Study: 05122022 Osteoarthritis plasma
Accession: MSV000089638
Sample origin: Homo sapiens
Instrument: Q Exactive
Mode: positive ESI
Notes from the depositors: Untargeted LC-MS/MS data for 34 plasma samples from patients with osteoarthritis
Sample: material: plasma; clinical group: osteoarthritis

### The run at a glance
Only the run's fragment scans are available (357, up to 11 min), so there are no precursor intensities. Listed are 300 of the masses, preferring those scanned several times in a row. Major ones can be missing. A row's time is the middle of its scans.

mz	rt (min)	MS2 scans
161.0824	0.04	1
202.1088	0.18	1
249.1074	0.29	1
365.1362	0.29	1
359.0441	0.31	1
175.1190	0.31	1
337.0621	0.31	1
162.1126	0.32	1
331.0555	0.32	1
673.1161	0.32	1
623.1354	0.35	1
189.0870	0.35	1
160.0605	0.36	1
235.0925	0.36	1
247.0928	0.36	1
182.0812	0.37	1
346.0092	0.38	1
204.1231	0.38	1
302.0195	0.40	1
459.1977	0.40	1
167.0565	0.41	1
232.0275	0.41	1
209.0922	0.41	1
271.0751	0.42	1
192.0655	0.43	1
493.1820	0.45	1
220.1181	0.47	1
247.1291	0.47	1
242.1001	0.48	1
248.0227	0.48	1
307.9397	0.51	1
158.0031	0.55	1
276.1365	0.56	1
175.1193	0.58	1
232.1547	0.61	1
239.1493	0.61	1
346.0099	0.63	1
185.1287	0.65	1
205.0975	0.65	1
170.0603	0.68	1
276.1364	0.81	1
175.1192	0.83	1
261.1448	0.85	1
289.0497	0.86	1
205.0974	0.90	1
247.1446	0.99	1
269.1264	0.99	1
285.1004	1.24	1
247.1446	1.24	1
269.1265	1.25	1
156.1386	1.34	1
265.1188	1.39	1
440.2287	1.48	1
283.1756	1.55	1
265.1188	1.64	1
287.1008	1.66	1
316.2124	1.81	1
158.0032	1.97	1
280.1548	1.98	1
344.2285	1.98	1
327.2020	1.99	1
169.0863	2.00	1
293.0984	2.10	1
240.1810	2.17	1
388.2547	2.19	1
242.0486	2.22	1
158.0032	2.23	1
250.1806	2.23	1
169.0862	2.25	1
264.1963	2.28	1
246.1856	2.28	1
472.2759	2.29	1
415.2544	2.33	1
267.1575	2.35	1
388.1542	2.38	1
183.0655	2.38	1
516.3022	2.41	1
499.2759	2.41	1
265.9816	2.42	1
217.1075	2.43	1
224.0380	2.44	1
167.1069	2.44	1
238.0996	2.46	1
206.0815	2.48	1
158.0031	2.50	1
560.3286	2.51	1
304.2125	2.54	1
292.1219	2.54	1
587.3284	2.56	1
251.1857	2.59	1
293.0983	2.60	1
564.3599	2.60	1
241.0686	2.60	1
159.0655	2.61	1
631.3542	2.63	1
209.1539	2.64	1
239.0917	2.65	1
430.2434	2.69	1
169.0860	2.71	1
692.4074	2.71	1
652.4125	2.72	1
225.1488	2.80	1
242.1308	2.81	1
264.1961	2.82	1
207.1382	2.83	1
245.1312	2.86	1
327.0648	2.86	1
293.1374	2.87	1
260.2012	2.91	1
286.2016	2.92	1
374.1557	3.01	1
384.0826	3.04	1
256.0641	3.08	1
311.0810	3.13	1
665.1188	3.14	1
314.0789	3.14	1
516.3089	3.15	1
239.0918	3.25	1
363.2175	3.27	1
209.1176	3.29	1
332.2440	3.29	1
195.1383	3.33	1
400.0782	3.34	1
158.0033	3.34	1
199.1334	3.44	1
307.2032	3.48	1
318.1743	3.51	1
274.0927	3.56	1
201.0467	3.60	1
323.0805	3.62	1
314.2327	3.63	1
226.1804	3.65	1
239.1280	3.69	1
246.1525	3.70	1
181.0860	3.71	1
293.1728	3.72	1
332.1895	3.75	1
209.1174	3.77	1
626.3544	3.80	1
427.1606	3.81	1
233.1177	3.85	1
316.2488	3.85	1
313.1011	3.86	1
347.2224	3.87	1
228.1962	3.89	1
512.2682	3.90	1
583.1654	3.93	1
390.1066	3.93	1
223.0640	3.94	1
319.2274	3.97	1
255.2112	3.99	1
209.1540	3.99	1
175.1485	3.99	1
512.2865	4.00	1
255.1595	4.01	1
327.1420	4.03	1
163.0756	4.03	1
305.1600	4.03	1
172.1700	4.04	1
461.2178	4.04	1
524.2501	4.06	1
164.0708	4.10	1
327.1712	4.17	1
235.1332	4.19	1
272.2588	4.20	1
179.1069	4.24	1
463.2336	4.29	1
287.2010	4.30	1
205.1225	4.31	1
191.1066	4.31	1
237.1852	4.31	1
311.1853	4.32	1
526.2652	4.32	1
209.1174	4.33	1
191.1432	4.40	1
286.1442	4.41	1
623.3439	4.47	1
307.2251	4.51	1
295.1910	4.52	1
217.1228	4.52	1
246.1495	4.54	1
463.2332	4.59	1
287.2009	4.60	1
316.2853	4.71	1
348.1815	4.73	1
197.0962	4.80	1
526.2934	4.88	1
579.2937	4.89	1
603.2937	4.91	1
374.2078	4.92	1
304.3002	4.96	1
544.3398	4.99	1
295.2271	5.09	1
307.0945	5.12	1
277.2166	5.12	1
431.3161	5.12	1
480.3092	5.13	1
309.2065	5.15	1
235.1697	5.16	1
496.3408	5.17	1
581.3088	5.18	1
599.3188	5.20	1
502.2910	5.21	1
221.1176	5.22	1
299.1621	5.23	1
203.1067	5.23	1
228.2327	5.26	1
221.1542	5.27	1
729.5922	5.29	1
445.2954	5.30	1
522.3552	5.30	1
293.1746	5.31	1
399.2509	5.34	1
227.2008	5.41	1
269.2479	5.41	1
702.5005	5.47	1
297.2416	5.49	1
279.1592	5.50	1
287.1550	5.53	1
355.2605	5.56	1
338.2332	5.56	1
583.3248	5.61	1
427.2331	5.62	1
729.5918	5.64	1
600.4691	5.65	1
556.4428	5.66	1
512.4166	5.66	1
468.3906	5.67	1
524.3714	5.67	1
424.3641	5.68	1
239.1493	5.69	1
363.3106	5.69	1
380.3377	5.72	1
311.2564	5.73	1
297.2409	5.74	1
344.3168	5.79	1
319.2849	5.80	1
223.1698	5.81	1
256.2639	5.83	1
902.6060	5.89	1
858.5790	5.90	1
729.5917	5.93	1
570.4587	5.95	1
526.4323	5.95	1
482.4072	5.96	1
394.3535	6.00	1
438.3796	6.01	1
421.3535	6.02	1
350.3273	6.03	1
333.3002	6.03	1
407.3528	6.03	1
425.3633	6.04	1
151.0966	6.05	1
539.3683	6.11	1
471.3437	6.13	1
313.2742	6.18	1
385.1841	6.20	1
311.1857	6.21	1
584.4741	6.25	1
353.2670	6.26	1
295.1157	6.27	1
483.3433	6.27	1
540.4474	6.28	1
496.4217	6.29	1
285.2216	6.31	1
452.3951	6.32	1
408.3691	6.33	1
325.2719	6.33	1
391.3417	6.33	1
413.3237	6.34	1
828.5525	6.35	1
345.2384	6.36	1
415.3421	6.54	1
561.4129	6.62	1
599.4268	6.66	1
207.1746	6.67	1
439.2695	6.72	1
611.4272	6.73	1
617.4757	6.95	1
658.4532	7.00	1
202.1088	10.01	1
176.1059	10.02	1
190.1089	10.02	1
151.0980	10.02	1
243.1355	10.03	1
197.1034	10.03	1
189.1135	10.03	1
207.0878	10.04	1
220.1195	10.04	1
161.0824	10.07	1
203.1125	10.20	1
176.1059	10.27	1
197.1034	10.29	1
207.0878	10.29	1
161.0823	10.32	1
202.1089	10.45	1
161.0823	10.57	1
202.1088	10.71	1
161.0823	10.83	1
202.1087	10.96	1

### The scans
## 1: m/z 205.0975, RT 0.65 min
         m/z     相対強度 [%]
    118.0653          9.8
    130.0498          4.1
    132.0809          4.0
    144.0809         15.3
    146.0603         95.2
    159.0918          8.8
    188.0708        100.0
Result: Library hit: Tryptophan; C11H12N2O2; [M+H]+; c1cccc2[nH]cc(CC(N)C(=O)O)c12. Ambiguous: O=C(O)CNCc1c[nH]c2ccccc12 fits too.
Peak assignments: 118.0653 C8H8N+ (C3H5NO2 lost); 132.0809 C9H10N+ (C2H3NO2 lost); 144.0809 C10H10N+ (CH3NO2 lost); 146.0603 C9H8NO+ (C2H5NO lost); 159.0918 C10H11N2+ (CH2O2 lost); 188.0708 C11H10NO2+ (NH3 lost)

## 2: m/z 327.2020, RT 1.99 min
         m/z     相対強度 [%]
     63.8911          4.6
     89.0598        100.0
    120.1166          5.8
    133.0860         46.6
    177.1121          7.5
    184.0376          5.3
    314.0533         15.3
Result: [M+H]+ of C14H30O8: heptaethylene glycol, OCCOCCOCCOCCOCCOCCOCCO.
Ranked candidates for C14H30O8 [M+H]+: heptaethylene glycol, OCCOCCOCCOCCOCCOCCOCCO (0.95); other (0.05)
Peak assignments: 89.0598 C4H9O2+; 133.0860 C6H13O3+; 177.1121 C8H17O4+

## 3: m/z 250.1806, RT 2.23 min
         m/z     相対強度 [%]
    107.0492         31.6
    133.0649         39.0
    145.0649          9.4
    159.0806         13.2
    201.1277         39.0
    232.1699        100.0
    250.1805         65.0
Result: C15H23NO2, seen as [M+H]+. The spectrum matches N,O-Didesvenlafaxine, CNCC(c1ccc(O)cc1)C1(O)CCCCC1 (MSI level 2).
Peak assignments: 107.0492 C7H7O+; 133.0649 C9H9O+; 201.1277 C14H17O+; 232.1699 C15H22NO+ (H2O lost); 250.1805 precursor

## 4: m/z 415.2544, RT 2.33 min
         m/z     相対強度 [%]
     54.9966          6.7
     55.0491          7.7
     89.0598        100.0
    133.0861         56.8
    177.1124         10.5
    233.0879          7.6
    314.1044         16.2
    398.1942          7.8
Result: Likely Nonaethylene glycol, OCCOCCOCCOCCOCCOCCOCCOCCOCCO (C18H38O10, [M+H]+).
Ranked candidates for C18H38O10 [M+H]+: Nonaethylene glycol, OCCOCCOCCOCCOCCOCCOCCOCCOCCO (0.89); other (0.11)
Peak assignments: 89.0598 C4H9O2+; 133.0861 C6H13O3+; 177.1124 C8H17O4+

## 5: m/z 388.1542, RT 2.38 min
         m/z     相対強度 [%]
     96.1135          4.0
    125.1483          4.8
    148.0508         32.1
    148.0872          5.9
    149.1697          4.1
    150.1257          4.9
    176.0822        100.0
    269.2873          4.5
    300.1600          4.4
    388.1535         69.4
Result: [M+H]+ of C19H22ClN5O2; best candidate, uncertain: 4'-hydroxytrazodone, O=c1n(CCCN2CCN(c3ccc(O)c(Cl)c3)CC2)nc2ccccn12. Likely class: Diazinanes.
Ranked candidates for C19H22ClN5O2 [M+H]+: 4'-hydroxytrazodone, O=c1n(CCCN2CCN(c3ccc(O)c(Cl)c3)CC2)nc2ccccn12 (0.61); O=c1n(CCC[N+]2([O-])CCN(c3cccc(Cl)c3)CC2)nc2ccccn12 (0.04); other (0.35)
Peak assignments: 148.0508 C7H6N3O+; 148.0872 C8H10N3+; 176.0822 C9H10N3O+; 388.1535 precursor

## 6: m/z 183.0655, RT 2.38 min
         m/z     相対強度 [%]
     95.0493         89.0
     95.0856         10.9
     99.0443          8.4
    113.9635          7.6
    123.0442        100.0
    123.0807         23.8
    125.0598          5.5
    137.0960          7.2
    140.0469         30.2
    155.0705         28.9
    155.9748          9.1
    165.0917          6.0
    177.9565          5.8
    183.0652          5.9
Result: Tentative: Syringaldehyde (C9H10O4, [M+H]+), C(=O)c1cc(OC)c(O)c(OC)c1, or a close isomer.
Peak assignments: 95.0493 C6H7O+ (C3H4O3 lost); 123.0442 C7H7O2+ (C2H4O2 lost); 140.0469 C7H8O3+•; 155.0705 C8H11O3+ (CO lost); 183.0652 precursor

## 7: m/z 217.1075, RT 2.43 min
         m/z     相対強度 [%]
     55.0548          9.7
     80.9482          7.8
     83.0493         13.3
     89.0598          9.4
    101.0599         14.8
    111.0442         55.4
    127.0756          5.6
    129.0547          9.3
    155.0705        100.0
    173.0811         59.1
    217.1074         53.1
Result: [M+H]+ of C10H16O5; best candidate, uncertain: Lactone G (AA-DEG), O=C1CCCCC(=O)OCCOCCO1.
Ranked candidates for C10H16O5 [M+H]+: Lactone G (AA-DEG), O=C1CCCCC(=O)OCCOCCO1 (0.61); other (0.39)
Peak assignments: 55.0548 C4H7+; 83.0493 C5H7O+; 89.0598 C4H9O2+; 101.0599 C5H9O2+; 111.0442 C6H7O2+; 127.0756 C7H11O2+ (C3H6O3 lost); 129.0547 C6H9O3+ (C4H8O2 lost); 155.0705 C8H11O3+ (C2H6O2 lost); 173.0811 C8H13O4+ (C2H4O lost); 217.1074 precursor

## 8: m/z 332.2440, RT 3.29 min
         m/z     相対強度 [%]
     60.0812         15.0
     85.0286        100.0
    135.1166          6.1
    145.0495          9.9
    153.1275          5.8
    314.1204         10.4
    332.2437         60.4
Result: CAR 10:0;O, C17H33NO5, [M+H]+; acylcarnitine by its class-specific fragments.
Peak assignments: 60.0812 C3H10N+; 85.0286 C4H5O2+; 135.1166 C10H15+; 145.0495 C6H9O4+; 153.1275 C10H17O+; 332.2437 precursor

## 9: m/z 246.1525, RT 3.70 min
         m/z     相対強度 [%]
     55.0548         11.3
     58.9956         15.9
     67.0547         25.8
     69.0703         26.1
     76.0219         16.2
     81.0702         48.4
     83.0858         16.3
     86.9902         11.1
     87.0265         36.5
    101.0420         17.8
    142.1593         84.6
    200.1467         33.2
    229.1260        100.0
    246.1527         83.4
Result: Likely 2-octyl-1,3-thiazolidine-4-carboxylic acid, CCCCCCCCC1NC(C(=O)O)CS1 (C12H23NO2S, [M+H]+).
Ranked candidates for C12H23NO2S [M+H]+: 2-octyl-1,3-thiazolidine-4-carboxylic acid, CCCCCCCCC1NC(C(=O)O)CS1 (0.70); other (0.30)
Peak assignments: 55.0548 C4H7+; 58.9956 C2H3S+; 67.0547 C5H7+; 69.0703 C5H9+; 76.0219 C2H6NS+; 81.0702 C6H9+; 83.0858 C6H11+; 86.9902 C3H3OS+; 87.0265 C4H7S+; 101.0420 C5H9S+; 142.1593 C9H20N+; 200.1467 C11H22NS+ (CH2O2 lost); 229.1260 C12H21O2S+ (NH3 lost); 246.1527 precursor

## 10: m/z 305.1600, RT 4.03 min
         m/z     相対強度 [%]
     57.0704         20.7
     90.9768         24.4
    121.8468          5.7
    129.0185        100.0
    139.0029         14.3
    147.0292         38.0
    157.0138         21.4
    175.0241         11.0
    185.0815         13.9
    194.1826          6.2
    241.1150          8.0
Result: Tentatively 5-butoxy-3-butoxycarbonyl-3-hydroxy-5-oxopentanoic acid, CCCCOC(=O)CC(O)(CC(=O)O)C(=O)OCCCC or a related isomer (C14H24O7, [M+H]+).
Ranked candidates for C14H24O7 [M+H]+: 5-butoxy-3-butoxycarbonyl-3-hydroxy-5-oxopentanoic acid, CCCCOC(=O)CC(O)(CC(=O)O)C(=O)OCCCC (0.36); 1,3-Dibutyl citrate, CCCCOC(=O)CC(O)(CC(=O)OCCCC)C(=O)O (0.22); CCCCOC(=O)CC(O)(CC(=O)OCC)C(=O)OCC (0.03); other (0.39)
Peak assignments: 57.0704 C4H9+; 129.0185 C5H5O4+; 147.0292 C5H7O5+; 157.0138 C6H5O5+; 175.0241 C6H7O6+; 185.0815 C9H13O4+

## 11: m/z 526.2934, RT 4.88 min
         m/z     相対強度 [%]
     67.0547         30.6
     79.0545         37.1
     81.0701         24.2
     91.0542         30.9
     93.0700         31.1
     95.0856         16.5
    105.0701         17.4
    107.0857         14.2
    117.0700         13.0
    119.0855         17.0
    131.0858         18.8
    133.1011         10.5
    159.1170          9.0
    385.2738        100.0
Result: Lipid: LPE 22:6 (C27H44NO7P, [M+H]+). The chain is known only by its carbons and double bonds.
Peak assignments: 67.0547 C5H7+; 79.0545 C6H7+; 81.0701 C6H9+; 91.0542 C7H7+; 93.0700 C7H9+; 95.0856 C7H11+; 105.0701 C8H9+; 107.0857 C8H11+; 117.0700 C9H9+; 119.0855 C9H11+; 131.0858 C10H11+; 133.1011 C10H13+; 159.1170 C12H15+; 385.2738 C25H37O3+

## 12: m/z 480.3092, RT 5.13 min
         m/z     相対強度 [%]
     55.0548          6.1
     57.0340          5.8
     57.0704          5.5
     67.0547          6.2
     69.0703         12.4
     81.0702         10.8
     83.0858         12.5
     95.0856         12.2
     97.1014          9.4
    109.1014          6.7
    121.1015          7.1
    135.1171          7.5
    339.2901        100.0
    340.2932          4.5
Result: Fragments are those of a lysophosphatidylethanolamine. Mass fits LPE 18:1, C23H46NO7P, as [M+H]+.
Peak assignments: 55.0548 C4H7+; 57.0340 C3H5O+; 57.0704 C4H9+; 67.0547 C5H7+; 69.0703 C5H9+; 81.0702 C6H9+; 83.0858 C6H11+; 95.0856 C7H11+; 97.1014 C7H13+; 109.1014 C8H13+; 121.1015 C9H13+; 135.1171 C10H15+; 339.2901 C21H39O3+

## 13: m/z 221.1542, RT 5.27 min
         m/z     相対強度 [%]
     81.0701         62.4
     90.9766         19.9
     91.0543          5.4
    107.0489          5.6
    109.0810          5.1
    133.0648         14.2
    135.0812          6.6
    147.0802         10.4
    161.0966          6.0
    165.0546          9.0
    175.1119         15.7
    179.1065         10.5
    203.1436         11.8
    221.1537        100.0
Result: Likely 1-(4-ethoxyphenyl)-4-methylpentan-1-one, CCOc1ccc(C(=O)CCC(C)C)cc1 (C14H20O2, [M+H]+).
Ranked candidates for C14H20O2 [M+H]+: 1-(4-ethoxyphenyl)-4-methylpentan-1-one, CCOc1ccc(C(=O)CCC(C)C)cc1 (0.70); other (0.30)
Peak assignments: 81.0701 C6H9+; 91.0543 C7H7+; 107.0489 C7H7O+; 133.0648 C9H9O+ (C5H12O lost); 135.0812 C9H11O+ (C5H10O lost); 147.0802 C10H11O+ (C4H10O lost); 161.0966 C11H13O+ (C3H8O lost); 175.1119 C12H15O+ (C2H6O lost); 179.1065 C11H15O2+ (C3H6 lost); 203.1436 C14H19O+ (H2O lost); 221.1537 precursor

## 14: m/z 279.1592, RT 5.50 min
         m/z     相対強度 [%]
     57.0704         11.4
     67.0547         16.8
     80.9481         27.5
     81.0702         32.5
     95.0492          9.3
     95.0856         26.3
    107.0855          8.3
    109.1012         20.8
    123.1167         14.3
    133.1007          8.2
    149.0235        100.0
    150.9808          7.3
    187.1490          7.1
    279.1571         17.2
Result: Tentatively Dibutyl phthalate, CCCCOC(=O)c1ccccc1C(=O)OCCCC or a related isomer (C16H22O4, [M+H]+). Likely class: Benzene and substituted derivatives.
Peak assignments: 57.0704 C4H9+; 67.0547 C5H7+; 81.0702 C6H9+; 95.0492 C6H7O+; 95.0856 C7H11+; 107.0855 C8H11+; 109.1012 C8H13+; 123.1167 C9H15+; 133.1007 C10H13+; 149.0235 C8H5O3+; 187.1490 C14H19+ (C2H4O4 lost); 279.1571 precursor

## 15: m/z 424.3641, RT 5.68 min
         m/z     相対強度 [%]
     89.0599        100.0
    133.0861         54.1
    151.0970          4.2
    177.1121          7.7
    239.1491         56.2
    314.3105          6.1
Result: [M+NH4]+ of C22H46O6; probably Laureth-5, CCCCCCCCCCCCOCCOCCOCCOCCOCCO or a near isomer.
Ranked candidates for C22H46O6 [M+NH4]+: Laureth-5, CCCCCCCCCCCCOCCOCCOCCOCCOCCO (0.49); CCCCCCCCCCC(C)OCCOCCOCCOCCOCCO (0.17); CCCCCCCCCC(CC)OCCOCCOCCOCCOCCO (0.09); CCCCCCCC(CCCC)OCCOCCOCCOCCOCCO (0.04); other (0.21)
Peak assignments: 151.0970 C6H15O4+; 239.1491 C10H23O6+

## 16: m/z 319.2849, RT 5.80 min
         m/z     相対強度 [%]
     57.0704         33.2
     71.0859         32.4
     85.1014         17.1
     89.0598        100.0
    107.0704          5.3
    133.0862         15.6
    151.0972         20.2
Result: C18H38O4, seen as [M+H]+. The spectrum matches Triethylene Glycol Monododecyl Ether, C(COCCO)OCCOCCCCCCCCCCCC (MSI level 2). Chain, branch and double-bond positions are not determined.
Peak assignments: 57.0704 C4H9+; 71.0859 C5H11+; 85.1014 C6H13+; 107.0704 C4H11O3+; 151.0972 C6H15O4+

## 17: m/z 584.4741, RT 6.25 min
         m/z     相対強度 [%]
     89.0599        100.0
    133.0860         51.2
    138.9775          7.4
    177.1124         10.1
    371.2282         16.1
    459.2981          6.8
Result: Tentatively CCCCCCCCCCCCCCOCCOCCOCCOCCOCCOCCOCCOCCO or a related isomer (C30H62O9, [M+NH4]+).
Peak assignments: 89.0599 C4H9O2+; 133.0860 C6H13O3+; 177.1124 C8H17O4+; 371.2282 C16H35O9+

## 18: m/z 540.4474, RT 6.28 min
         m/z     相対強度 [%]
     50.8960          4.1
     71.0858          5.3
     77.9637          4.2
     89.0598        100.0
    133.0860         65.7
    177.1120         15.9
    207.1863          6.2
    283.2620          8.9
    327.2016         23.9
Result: Tentatively CCCCCCCCCCCCCCOCCOCCOCCOCCOCCOCCOCCO or a related isomer (C28H58O8, [M+NH4]+).
Peak assignments: 71.0858 C5H11+; 327.2016 C14H31O8+

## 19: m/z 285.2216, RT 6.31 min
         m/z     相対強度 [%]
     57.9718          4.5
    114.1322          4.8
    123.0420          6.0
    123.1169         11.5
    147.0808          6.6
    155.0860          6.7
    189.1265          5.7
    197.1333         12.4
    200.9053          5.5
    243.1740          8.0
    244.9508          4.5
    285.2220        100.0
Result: [M+H]+ of C20H28O; best candidate, uncertain: 7-Dehydroabietanone, CC(C)c1ccc2c(c1)C(=O)CC1C(C)(C)CCCC21C.
Ranked candidates for C20H28O [M+H]+: 7-Dehydroabietanone, CC(C)c1ccc2c(c1)C(=O)CC1C(C)(C)CCCC21C (0.63); other (0.37)
Peak assignments: 123.1169 C9H15+; 147.0808 C10H11O+; 155.0860 C12H11+; 197.1333 C15H17+ (C5H12O lost); 243.1740 C17H23O+ (C3H6 lost); 285.2220 precursor

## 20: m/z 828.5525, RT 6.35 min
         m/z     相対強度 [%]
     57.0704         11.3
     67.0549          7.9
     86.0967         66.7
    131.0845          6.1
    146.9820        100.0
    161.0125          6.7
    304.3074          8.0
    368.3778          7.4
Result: Probably PC 38:6, C46H80NO8P, as [M+Na]+.
Peak assignments: 57.0704 C4H9+; 67.0549 C5H7+; 86.0967 C5H12N+; 146.9820 C2H5NaO4P+

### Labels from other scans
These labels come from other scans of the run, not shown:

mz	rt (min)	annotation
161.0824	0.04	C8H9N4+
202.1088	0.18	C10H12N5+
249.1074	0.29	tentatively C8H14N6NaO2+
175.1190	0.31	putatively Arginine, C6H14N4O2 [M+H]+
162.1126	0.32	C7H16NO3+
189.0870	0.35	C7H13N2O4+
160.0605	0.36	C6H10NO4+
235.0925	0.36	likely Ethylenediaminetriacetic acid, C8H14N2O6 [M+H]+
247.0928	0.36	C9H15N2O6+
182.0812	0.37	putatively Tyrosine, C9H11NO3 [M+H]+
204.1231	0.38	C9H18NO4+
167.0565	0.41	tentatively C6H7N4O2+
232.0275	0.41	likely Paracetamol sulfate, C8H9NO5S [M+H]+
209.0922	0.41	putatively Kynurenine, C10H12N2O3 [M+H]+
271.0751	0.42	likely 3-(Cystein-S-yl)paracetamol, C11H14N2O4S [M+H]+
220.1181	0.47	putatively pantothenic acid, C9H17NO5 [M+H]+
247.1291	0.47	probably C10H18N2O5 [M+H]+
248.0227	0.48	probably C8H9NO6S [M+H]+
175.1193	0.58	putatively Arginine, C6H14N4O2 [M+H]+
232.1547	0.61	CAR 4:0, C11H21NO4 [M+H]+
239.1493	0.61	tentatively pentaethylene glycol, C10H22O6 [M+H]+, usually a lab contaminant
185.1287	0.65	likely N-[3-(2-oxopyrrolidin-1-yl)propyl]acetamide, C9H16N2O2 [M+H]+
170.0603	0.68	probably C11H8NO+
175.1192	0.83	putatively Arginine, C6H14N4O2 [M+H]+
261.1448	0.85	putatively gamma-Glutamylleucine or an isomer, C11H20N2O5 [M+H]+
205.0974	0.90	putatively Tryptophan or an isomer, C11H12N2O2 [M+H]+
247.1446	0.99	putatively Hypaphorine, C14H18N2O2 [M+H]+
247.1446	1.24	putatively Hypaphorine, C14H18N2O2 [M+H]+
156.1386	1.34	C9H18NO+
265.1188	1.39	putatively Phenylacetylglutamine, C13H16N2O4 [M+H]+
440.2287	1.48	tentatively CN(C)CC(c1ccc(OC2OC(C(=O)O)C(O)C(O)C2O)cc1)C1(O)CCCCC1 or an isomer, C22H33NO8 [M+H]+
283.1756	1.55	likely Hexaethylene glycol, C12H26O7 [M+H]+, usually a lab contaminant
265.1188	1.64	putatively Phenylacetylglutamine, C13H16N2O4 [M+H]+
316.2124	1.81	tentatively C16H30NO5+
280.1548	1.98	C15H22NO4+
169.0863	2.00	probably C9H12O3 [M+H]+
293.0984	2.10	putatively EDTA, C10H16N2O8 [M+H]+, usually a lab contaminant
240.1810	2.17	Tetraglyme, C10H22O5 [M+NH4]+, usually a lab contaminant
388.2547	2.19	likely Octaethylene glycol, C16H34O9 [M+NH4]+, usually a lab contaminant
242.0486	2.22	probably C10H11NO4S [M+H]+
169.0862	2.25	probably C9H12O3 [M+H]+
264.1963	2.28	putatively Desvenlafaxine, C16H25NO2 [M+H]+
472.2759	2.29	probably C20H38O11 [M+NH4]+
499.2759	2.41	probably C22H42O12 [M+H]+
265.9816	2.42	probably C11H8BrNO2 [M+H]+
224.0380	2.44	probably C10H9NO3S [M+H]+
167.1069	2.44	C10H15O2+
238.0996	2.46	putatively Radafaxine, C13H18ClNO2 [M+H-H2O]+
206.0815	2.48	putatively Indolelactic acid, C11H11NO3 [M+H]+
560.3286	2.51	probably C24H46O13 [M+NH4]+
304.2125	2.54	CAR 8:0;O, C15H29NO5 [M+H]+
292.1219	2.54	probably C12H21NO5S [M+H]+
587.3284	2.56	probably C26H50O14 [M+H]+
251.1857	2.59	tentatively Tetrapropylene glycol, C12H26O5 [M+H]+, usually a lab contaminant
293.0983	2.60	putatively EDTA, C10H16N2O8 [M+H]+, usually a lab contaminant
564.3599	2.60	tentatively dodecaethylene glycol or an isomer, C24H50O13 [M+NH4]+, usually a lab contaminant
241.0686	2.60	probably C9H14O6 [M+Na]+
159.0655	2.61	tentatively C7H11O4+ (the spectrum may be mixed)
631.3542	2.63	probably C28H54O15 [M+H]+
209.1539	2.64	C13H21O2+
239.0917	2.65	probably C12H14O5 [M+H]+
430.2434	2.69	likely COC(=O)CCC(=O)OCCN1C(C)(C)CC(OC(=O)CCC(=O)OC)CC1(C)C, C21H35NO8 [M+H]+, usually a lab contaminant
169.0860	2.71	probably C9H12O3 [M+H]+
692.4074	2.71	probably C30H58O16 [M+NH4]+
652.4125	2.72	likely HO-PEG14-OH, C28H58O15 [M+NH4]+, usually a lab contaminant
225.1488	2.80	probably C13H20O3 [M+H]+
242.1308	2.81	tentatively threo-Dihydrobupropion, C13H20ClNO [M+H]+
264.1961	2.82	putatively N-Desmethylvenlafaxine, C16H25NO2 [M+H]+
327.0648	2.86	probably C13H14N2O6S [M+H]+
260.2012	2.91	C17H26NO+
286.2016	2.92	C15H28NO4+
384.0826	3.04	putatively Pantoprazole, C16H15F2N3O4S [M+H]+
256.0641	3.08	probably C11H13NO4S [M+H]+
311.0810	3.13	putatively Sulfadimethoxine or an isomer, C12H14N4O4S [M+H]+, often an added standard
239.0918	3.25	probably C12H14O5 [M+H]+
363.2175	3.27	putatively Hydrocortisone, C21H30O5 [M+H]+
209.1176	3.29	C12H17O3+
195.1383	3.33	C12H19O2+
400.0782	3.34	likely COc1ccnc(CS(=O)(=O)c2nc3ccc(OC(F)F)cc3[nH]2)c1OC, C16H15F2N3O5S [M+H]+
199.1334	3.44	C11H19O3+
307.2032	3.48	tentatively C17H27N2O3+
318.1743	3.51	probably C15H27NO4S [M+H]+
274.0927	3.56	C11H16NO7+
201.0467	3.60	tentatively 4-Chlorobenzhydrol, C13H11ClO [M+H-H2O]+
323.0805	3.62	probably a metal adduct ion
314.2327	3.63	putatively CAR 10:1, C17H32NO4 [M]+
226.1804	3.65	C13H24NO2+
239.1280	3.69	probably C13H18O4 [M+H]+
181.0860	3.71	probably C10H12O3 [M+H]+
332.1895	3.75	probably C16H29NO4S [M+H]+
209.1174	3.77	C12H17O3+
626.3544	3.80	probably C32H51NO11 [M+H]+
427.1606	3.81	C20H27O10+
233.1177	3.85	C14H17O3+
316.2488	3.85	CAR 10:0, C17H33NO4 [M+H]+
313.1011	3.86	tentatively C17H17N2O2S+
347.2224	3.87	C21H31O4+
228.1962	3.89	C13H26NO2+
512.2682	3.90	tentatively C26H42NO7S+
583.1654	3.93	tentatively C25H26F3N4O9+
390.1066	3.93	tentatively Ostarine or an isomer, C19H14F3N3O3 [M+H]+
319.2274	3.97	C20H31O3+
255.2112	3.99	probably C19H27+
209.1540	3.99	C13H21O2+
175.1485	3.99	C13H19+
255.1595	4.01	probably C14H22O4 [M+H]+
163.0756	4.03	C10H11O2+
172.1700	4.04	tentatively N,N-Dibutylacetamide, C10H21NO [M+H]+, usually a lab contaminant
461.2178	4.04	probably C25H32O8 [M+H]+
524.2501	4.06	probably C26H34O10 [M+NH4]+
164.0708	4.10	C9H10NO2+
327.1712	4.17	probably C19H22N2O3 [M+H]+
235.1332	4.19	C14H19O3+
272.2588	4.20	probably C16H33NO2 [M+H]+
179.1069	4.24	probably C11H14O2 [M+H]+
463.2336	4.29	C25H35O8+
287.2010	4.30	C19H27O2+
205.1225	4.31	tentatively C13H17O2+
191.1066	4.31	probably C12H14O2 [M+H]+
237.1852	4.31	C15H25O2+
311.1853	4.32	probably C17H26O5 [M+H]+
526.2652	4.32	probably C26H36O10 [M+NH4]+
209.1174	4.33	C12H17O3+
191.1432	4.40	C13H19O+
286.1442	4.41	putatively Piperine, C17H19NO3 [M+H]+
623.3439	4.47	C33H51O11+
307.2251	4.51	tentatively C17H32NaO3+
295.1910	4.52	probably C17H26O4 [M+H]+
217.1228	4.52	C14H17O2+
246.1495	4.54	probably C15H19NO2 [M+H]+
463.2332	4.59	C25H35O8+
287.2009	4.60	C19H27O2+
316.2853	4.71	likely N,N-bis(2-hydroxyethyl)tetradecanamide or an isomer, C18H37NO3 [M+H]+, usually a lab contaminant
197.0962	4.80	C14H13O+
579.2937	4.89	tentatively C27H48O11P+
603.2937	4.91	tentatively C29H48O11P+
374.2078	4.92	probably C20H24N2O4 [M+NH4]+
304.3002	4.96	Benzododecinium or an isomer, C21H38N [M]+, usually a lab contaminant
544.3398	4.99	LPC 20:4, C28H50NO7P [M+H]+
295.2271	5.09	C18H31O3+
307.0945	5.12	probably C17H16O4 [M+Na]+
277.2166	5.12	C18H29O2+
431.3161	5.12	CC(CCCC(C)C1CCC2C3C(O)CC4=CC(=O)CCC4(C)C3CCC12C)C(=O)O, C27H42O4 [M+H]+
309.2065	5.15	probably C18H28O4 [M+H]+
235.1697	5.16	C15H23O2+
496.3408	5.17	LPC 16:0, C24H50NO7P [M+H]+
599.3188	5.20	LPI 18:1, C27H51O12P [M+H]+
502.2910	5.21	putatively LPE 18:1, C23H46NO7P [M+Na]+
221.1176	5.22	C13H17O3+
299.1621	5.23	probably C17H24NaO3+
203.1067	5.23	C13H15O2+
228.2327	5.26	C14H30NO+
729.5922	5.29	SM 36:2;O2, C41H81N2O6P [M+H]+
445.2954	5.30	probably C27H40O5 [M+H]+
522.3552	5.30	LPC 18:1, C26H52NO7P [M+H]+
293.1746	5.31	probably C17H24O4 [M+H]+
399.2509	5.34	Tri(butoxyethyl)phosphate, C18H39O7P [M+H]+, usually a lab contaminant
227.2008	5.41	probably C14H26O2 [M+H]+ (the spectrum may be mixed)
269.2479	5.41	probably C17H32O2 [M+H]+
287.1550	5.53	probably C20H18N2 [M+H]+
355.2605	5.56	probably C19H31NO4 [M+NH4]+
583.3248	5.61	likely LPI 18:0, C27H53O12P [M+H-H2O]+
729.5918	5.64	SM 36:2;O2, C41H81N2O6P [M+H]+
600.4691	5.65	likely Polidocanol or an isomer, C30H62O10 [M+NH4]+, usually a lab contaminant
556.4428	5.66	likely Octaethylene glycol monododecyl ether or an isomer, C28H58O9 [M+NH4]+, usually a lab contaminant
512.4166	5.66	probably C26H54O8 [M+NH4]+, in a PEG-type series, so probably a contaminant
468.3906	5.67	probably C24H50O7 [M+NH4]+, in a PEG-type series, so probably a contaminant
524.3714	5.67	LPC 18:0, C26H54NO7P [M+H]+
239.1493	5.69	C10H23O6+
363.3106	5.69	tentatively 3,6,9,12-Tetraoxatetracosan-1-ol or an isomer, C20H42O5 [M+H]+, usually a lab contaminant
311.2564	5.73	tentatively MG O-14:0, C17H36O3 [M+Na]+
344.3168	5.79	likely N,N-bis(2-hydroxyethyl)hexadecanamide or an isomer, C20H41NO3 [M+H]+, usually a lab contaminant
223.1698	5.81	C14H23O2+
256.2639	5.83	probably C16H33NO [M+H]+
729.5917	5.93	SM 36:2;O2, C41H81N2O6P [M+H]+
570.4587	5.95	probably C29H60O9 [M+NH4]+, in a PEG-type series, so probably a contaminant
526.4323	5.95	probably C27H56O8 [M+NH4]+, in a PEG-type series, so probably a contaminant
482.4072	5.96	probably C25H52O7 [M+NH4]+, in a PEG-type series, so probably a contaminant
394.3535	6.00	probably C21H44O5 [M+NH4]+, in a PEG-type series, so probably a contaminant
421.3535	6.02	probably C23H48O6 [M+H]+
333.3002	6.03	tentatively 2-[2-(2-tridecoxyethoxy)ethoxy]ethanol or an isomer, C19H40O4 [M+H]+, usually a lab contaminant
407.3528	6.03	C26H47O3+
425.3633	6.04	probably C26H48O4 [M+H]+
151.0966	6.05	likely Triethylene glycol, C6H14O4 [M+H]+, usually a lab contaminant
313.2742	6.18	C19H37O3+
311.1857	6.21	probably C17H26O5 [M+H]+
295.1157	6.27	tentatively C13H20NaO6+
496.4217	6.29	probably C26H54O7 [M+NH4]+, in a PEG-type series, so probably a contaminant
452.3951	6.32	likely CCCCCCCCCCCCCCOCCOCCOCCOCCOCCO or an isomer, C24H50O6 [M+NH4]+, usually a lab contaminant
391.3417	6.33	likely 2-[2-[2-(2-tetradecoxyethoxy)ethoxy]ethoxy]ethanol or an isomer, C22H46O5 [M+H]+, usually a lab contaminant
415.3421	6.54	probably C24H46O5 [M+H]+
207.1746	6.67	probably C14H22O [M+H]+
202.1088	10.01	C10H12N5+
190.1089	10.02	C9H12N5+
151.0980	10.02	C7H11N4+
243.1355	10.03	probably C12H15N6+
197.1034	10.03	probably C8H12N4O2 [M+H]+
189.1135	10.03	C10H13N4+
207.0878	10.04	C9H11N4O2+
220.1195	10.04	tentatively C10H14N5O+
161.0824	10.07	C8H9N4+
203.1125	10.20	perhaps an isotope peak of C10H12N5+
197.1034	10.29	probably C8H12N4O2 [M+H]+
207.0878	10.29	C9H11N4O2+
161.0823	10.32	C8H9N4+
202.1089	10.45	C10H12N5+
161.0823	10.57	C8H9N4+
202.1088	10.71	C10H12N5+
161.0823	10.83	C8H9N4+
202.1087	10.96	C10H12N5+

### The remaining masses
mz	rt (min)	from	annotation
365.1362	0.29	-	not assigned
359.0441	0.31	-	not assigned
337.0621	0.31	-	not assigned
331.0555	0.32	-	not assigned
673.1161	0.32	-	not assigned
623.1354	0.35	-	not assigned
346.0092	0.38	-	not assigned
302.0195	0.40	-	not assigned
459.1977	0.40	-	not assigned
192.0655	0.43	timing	probably [M+H-NH3]+ of the molecule that gives 209.0922 (putatively Kynurenine)
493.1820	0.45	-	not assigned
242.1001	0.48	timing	probably [M+Na]+ of the molecule that gives 220.1181 (putatively pantothenic acid)
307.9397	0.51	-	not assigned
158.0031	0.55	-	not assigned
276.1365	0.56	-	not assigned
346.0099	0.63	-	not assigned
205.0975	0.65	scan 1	putatively Tryptophan or an isomer, C11H12N2O2 [M+H]+
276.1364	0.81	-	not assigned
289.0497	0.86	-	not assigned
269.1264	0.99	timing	probably [M+Na]+ of the molecule that gives 247.1446 (putatively Hypaphorine)
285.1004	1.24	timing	probably [M+K]+ of the molecule that gives 247.1446 (putatively Hypaphorine)
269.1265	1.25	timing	probably [M+Na]+ of the molecule that gives 247.1446 (putatively Hypaphorine)
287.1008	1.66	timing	probably [M+Na]+ of the molecule that gives 265.1188 (putatively Phenylacetylglutamine)
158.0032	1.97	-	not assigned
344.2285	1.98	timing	probably [M+NH4]+ of the molecule that gives 327.2020 (heptaethylene glycol), usually a lab contaminant
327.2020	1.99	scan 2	heptaethylene glycol, C14H30O8 [M+H]+, usually a lab contaminant
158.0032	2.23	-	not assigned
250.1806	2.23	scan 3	putatively N,O-Didesvenlafaxine, C15H23NO2 [M+H]+
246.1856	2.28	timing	probably [M+H-H2O]+ of the molecule that gives 264.1963 (putatively Desvenlafaxine)
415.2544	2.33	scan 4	likely Nonaethylene glycol, C18H38O10 [M+H]+, usually a lab contaminant
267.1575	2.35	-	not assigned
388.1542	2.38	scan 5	tentatively 4'-hydroxytrazodone, C19H22ClN5O2 [M+H]+
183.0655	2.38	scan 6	tentatively Syringaldehyde or an isomer, C9H10O4 [M+H]+
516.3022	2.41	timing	probably [M+NH4]+ of the molecule that gives 499.2759 (C22H42O12)
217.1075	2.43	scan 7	tentatively Lactone G (AA-DEG), C10H16O5 [M+H]+, usually a lab contaminant
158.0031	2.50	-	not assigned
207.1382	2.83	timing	probably [M+H-H2O]+ of the molecule that gives 225.1488 (C13H20O3)
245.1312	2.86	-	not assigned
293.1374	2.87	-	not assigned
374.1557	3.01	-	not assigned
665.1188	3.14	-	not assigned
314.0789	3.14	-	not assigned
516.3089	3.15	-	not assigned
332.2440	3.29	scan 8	CAR 10:0;O, C17H33NO5 [M+H]+
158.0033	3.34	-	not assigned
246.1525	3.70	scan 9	likely 2-octyl-1,3-thiazolidine-4-carboxylic acid, C12H23NO2S [M+H]+
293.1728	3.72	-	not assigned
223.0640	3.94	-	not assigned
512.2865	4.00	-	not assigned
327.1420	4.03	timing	probably [M+Na]+ of the molecule that gives 305.1600 (C14H24O7)
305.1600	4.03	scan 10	tentatively 5-butoxy-3-butoxycarbonyl-3-hydroxy-5-oxopentanoic acid or an isomer, C14H24O7 [M+H]+
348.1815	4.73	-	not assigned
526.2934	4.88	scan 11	LPE 22:6, C27H44NO7P [M+H]+
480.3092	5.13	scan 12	LPE 18:1, C23H46NO7P [M+H]+
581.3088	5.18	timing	probably [M+H-H2O]+ of the molecule that gives 599.3188 (LPI 18:1)
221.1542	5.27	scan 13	likely 1-(4-ethoxyphenyl)-4-methylpentan-1-one, C14H20O2 [M+H]+
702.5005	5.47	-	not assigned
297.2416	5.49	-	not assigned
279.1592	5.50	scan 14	tentatively Dibutyl phthalate or an isomer, C16H22O4 [M+H]+, usually a lab contaminant
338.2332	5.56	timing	probably [M+H]+ of the molecule that gives 355.2605 (C19H31NO4)
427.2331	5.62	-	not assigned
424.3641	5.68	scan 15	likely Laureth-5 or an isomer, C22H46O6 [M+NH4]+, usually a lab contaminant
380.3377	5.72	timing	probably [M+NH4]+ of the molecule that gives 363.3106 (tentatively 3,6,9,12-Tetraoxatetracosan-1-ol or an isomer), usually a lab contaminant
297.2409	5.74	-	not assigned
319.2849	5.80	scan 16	putatively Triethylene Glycol Monododecyl Ether or an isomer, C18H38O4 [M+H]+, usually a lab contaminant
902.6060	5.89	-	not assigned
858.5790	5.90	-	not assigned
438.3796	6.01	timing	probably [M+NH4]+ of the molecule that gives 421.3535 (C23H48O6)
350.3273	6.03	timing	probably [M+NH4]+ of the molecule that gives 333.3002 (tentatively 2-[2-(2-tridecoxyethoxy)ethoxy]ethanol or an isomer), usually a lab contaminant
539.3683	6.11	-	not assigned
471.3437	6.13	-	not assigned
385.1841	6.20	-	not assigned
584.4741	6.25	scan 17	tentatively CCCCCCCCCCCCCCOCCOCCOCCOCCOCCOCCOCCOCCO or an isomer, C30H62O9 [M+NH4]+, usually a lab contaminant
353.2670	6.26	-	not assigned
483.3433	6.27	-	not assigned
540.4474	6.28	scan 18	tentatively CCCCCCCCCCCCCCOCCOCCOCCOCCOCCOCCOCCO or an isomer, C28H58O8 [M+NH4]+, usually a lab contaminant
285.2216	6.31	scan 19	tentatively 7-Dehydroabietanone, C20H28O [M+H]+
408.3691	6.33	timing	probably [M+NH4]+ of the molecule that gives 391.3417 (C22H46O5), usually a lab contaminant
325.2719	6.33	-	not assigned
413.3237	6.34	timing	probably [M+Na]+ of the molecule that gives 391.3417 (C22H46O5), usually a lab contaminant
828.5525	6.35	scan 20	likely PC 38:6, C46H80NO8P [M+Na]+
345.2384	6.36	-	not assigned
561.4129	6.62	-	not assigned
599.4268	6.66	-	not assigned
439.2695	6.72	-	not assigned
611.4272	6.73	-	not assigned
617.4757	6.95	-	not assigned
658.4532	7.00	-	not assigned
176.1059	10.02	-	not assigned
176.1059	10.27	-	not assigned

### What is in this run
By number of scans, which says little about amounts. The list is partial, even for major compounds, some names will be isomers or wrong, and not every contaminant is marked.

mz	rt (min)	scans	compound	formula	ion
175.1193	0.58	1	putatively Arginine	C6H14N4O2	[M+H]+
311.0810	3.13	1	putatively Sulfadimethoxine or an isomer, often an added standard	C12H14N4O4S	[M+H]+
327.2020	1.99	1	heptaethylene glycol, usually a lab contaminant	C14H30O8	[M+H]+
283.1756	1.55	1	likely Hexaethylene glycol, usually a lab contaminant	C12H26O7	[M+H]+
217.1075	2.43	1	tentatively Lactone G (AA-DEG), usually a lab contaminant	C10H16O5	[M+H]+
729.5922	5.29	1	SM 36:2;O2	C41H81N2O6P	[M+H]+
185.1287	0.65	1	likely N-[3-(2-oxopyrrolidin-1-yl)propyl]acetamide	C9H16N2O2	[M+H]+
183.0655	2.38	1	tentatively Syringaldehyde or an isomer	C9H10O4	[M+H]+
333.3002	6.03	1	tentatively 2-[2-(2-tridecoxyethoxy)ethoxy]ethanol or an isomer, usually a lab contaminant	C19H40O4	[M+H]+
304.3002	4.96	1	Benzododecinium or an isomer, usually a lab contaminant	C21H38N	[M]+
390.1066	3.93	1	tentatively Ostarine or an isomer	C19H14F3N3O3	[M+H]+
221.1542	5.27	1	likely 1-(4-ethoxyphenyl)-4-methylpentan-1-one	C14H20O2	[M+H]+
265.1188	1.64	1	putatively Phenylacetylglutamine	C13H16N2O4	[M+H]+
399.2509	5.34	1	Tri(butoxyethyl)phosphate, usually a lab contaminant	C18H39O7P	[M+H]+
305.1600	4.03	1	tentatively 5-butoxy-3-butoxycarbonyl-3-hydroxy-5-oxopentanoic acid or an isomer	C14H24O7	[M+H]+
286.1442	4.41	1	putatively Piperine	C17H19NO3	[M+H]+
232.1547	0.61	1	CAR 4:0	C11H21NO4	[M+H]+
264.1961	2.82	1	putatively N-Desmethylvenlafaxine	C16H25NO2	[M+H]+
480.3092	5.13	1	LPE 18:1	C23H46NO7P	[M+H]+
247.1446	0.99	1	putatively Hypaphorine	C14H18N2O2	[M+H]+
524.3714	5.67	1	LPC 18:0	C26H54NO7P	[M+H]+
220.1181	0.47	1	putatively pantothenic acid	C9H17NO5	[M+H]+
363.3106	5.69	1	tentatively 3,6,9,12-Tetraoxatetracosan-1-ol or an isomer, usually a lab contaminant	C20H42O5	[M+H]+
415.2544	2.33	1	likely Nonaethylene glycol, usually a lab contaminant	C18H38O10	[M+H]+
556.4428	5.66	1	likely Octaethylene glycol monododecyl ether or an isomer, usually a lab contaminant	C28H58O9	[M+NH4]+
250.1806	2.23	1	putatively N,O-Didesvenlafaxine	C15H23NO2	[M+H]+
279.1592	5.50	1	tentatively Dibutyl phthalate or an isomer, usually a lab contaminant	C16H22O4	[M+H]+
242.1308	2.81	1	tentatively threo-Dihydrobupropion	C13H20ClNO	[M+H]+
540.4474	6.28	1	tentatively CCCCCCCCCCCCCCOCCOCCOCCOCCOCCOCCOCCO or an isomer, usually a lab contaminant	C28H58O8	[M+NH4]+
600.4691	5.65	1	likely Polidocanol or an isomer, usually a lab contaminant	C30H62O10	[M+NH4]+
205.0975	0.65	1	putatively Tryptophan or an isomer	C11H12N2O2	[M+H]+
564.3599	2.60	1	tentatively dodecaethylene glycol or an isomer, usually a lab contaminant	C24H50O13	[M+NH4]+
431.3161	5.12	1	CC(CCCC(C)C1CCC2C3C(O)CC4=CC(=O)CCC4(C)C3CCC12C)C(=O)O	C27H42O4	[M+H]+
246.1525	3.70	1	likely 2-octyl-1,3-thiazolidine-4-carboxylic acid	C12H23NO2S	[M+H]+
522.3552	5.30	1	LPC 18:1	C26H52NO7P	[M+H]+
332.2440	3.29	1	CAR 10:0;O	C17H33NO5	[M+H]+
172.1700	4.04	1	tentatively N,N-Dibutylacetamide, usually a lab contaminant	C10H21NO	[M+H]+
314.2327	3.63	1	putatively CAR 10:1	C17H32NO4	[M]+
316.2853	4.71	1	likely N,N-bis(2-hydroxyethyl)tetradecanamide or an isomer, usually a lab contaminant	C18H37NO3	[M+H]+
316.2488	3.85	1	CAR 10:0	C17H33NO4	[M+H]+
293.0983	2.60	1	putatively EDTA, usually a lab contaminant	C10H16N2O8	[M+H]+
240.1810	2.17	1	Tetraglyme, usually a lab contaminant	C10H22O5	[M+NH4]+
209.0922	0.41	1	putatively Kynurenine	C10H12N2O3	[M+H]+
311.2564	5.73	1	tentatively MG O-14:0	C17H36O3	[M+Na]+
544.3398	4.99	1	LPC 20:4	C28H50NO7P	[M+H]+
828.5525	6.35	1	likely PC 38:6	C46H80NO8P	[M+Na]+
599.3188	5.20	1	LPI 18:1	C27H51O12P	[M+H]+
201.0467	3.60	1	tentatively 4-Chlorobenzhydrol	C13H11ClO	[M+H-H2O]+
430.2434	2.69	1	likely COC(=O)CCC(=O)OCCN1C(C)(C)CC(OC(=O)CCC(=O)OC)CC1(C)C, usually a lab contaminant	C21H35NO8	[M+H]+
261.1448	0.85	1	putatively gamma-Glutamylleucine or an isomer	C11H20N2O5	[M+H]+
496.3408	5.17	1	LPC 16:0	C24H50NO7P	[M+H]+
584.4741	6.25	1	tentatively CCCCCCCCCCCCCCOCCOCCOCCOCCOCCOCCOCCOCCO or an isomer, usually a lab contaminant	C30H62O9	[M+NH4]+
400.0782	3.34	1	likely COc1ccnc(CS(=O)(=O)c2nc3ccc(OC(F)F)cc3[nH]2)c1OC	C16H15F2N3O5S	[M+H]+
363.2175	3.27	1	putatively Hydrocortisone	C21H30O5	[M+H]+
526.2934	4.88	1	LPE 22:6	C27H44NO7P	[M+H]+
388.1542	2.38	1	tentatively 4'-hydroxytrazodone	C19H22ClN5O2	[M+H]+
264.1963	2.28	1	putatively Desvenlafaxine	C16H25NO2	[M+H]+
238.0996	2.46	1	putatively Radafaxine	C13H18ClNO2	[M+H-H2O]+
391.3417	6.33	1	likely 2-[2-[2-(2-tetradecoxyethoxy)ethoxy]ethoxy]ethanol or an isomer, usually a lab contaminant	C22H46O5	[M+H]+
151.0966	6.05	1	likely Triethylene glycol, usually a lab contaminant	C6H14O4	[M+H]+
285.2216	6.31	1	tentatively 7-Dehydroabietanone	C20H28O	[M+H]+
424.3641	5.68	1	likely Laureth-5 or an isomer, usually a lab contaminant	C22H46O6	[M+NH4]+
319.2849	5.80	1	putatively Triethylene Glycol Monododecyl Ether or an isomer, usually a lab contaminant	C18H38O4	[M+H]+
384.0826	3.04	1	putatively Pantoprazole	C16H15F2N3O4S	[M+H]+
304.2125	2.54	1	CAR 8:0;O	C15H29NO5	[M+H]+
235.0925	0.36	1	likely Ethylenediaminetriacetic acid	C8H14N2O6	[M+H]+
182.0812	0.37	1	putatively Tyrosine	C9H11NO3	[M+H]+
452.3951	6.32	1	likely CCCCCCCCCCCCCCOCCOCCOCCOCCOCCO or an isomer, usually a lab contaminant	C24H50O6	[M+NH4]+
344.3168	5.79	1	likely N,N-bis(2-hydroxyethyl)hexadecanamide or an isomer, usually a lab contaminant	C20H41NO3	[M+H]+
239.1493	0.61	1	tentatively pentaethylene glycol, usually a lab contaminant	C10H22O6	[M+H]+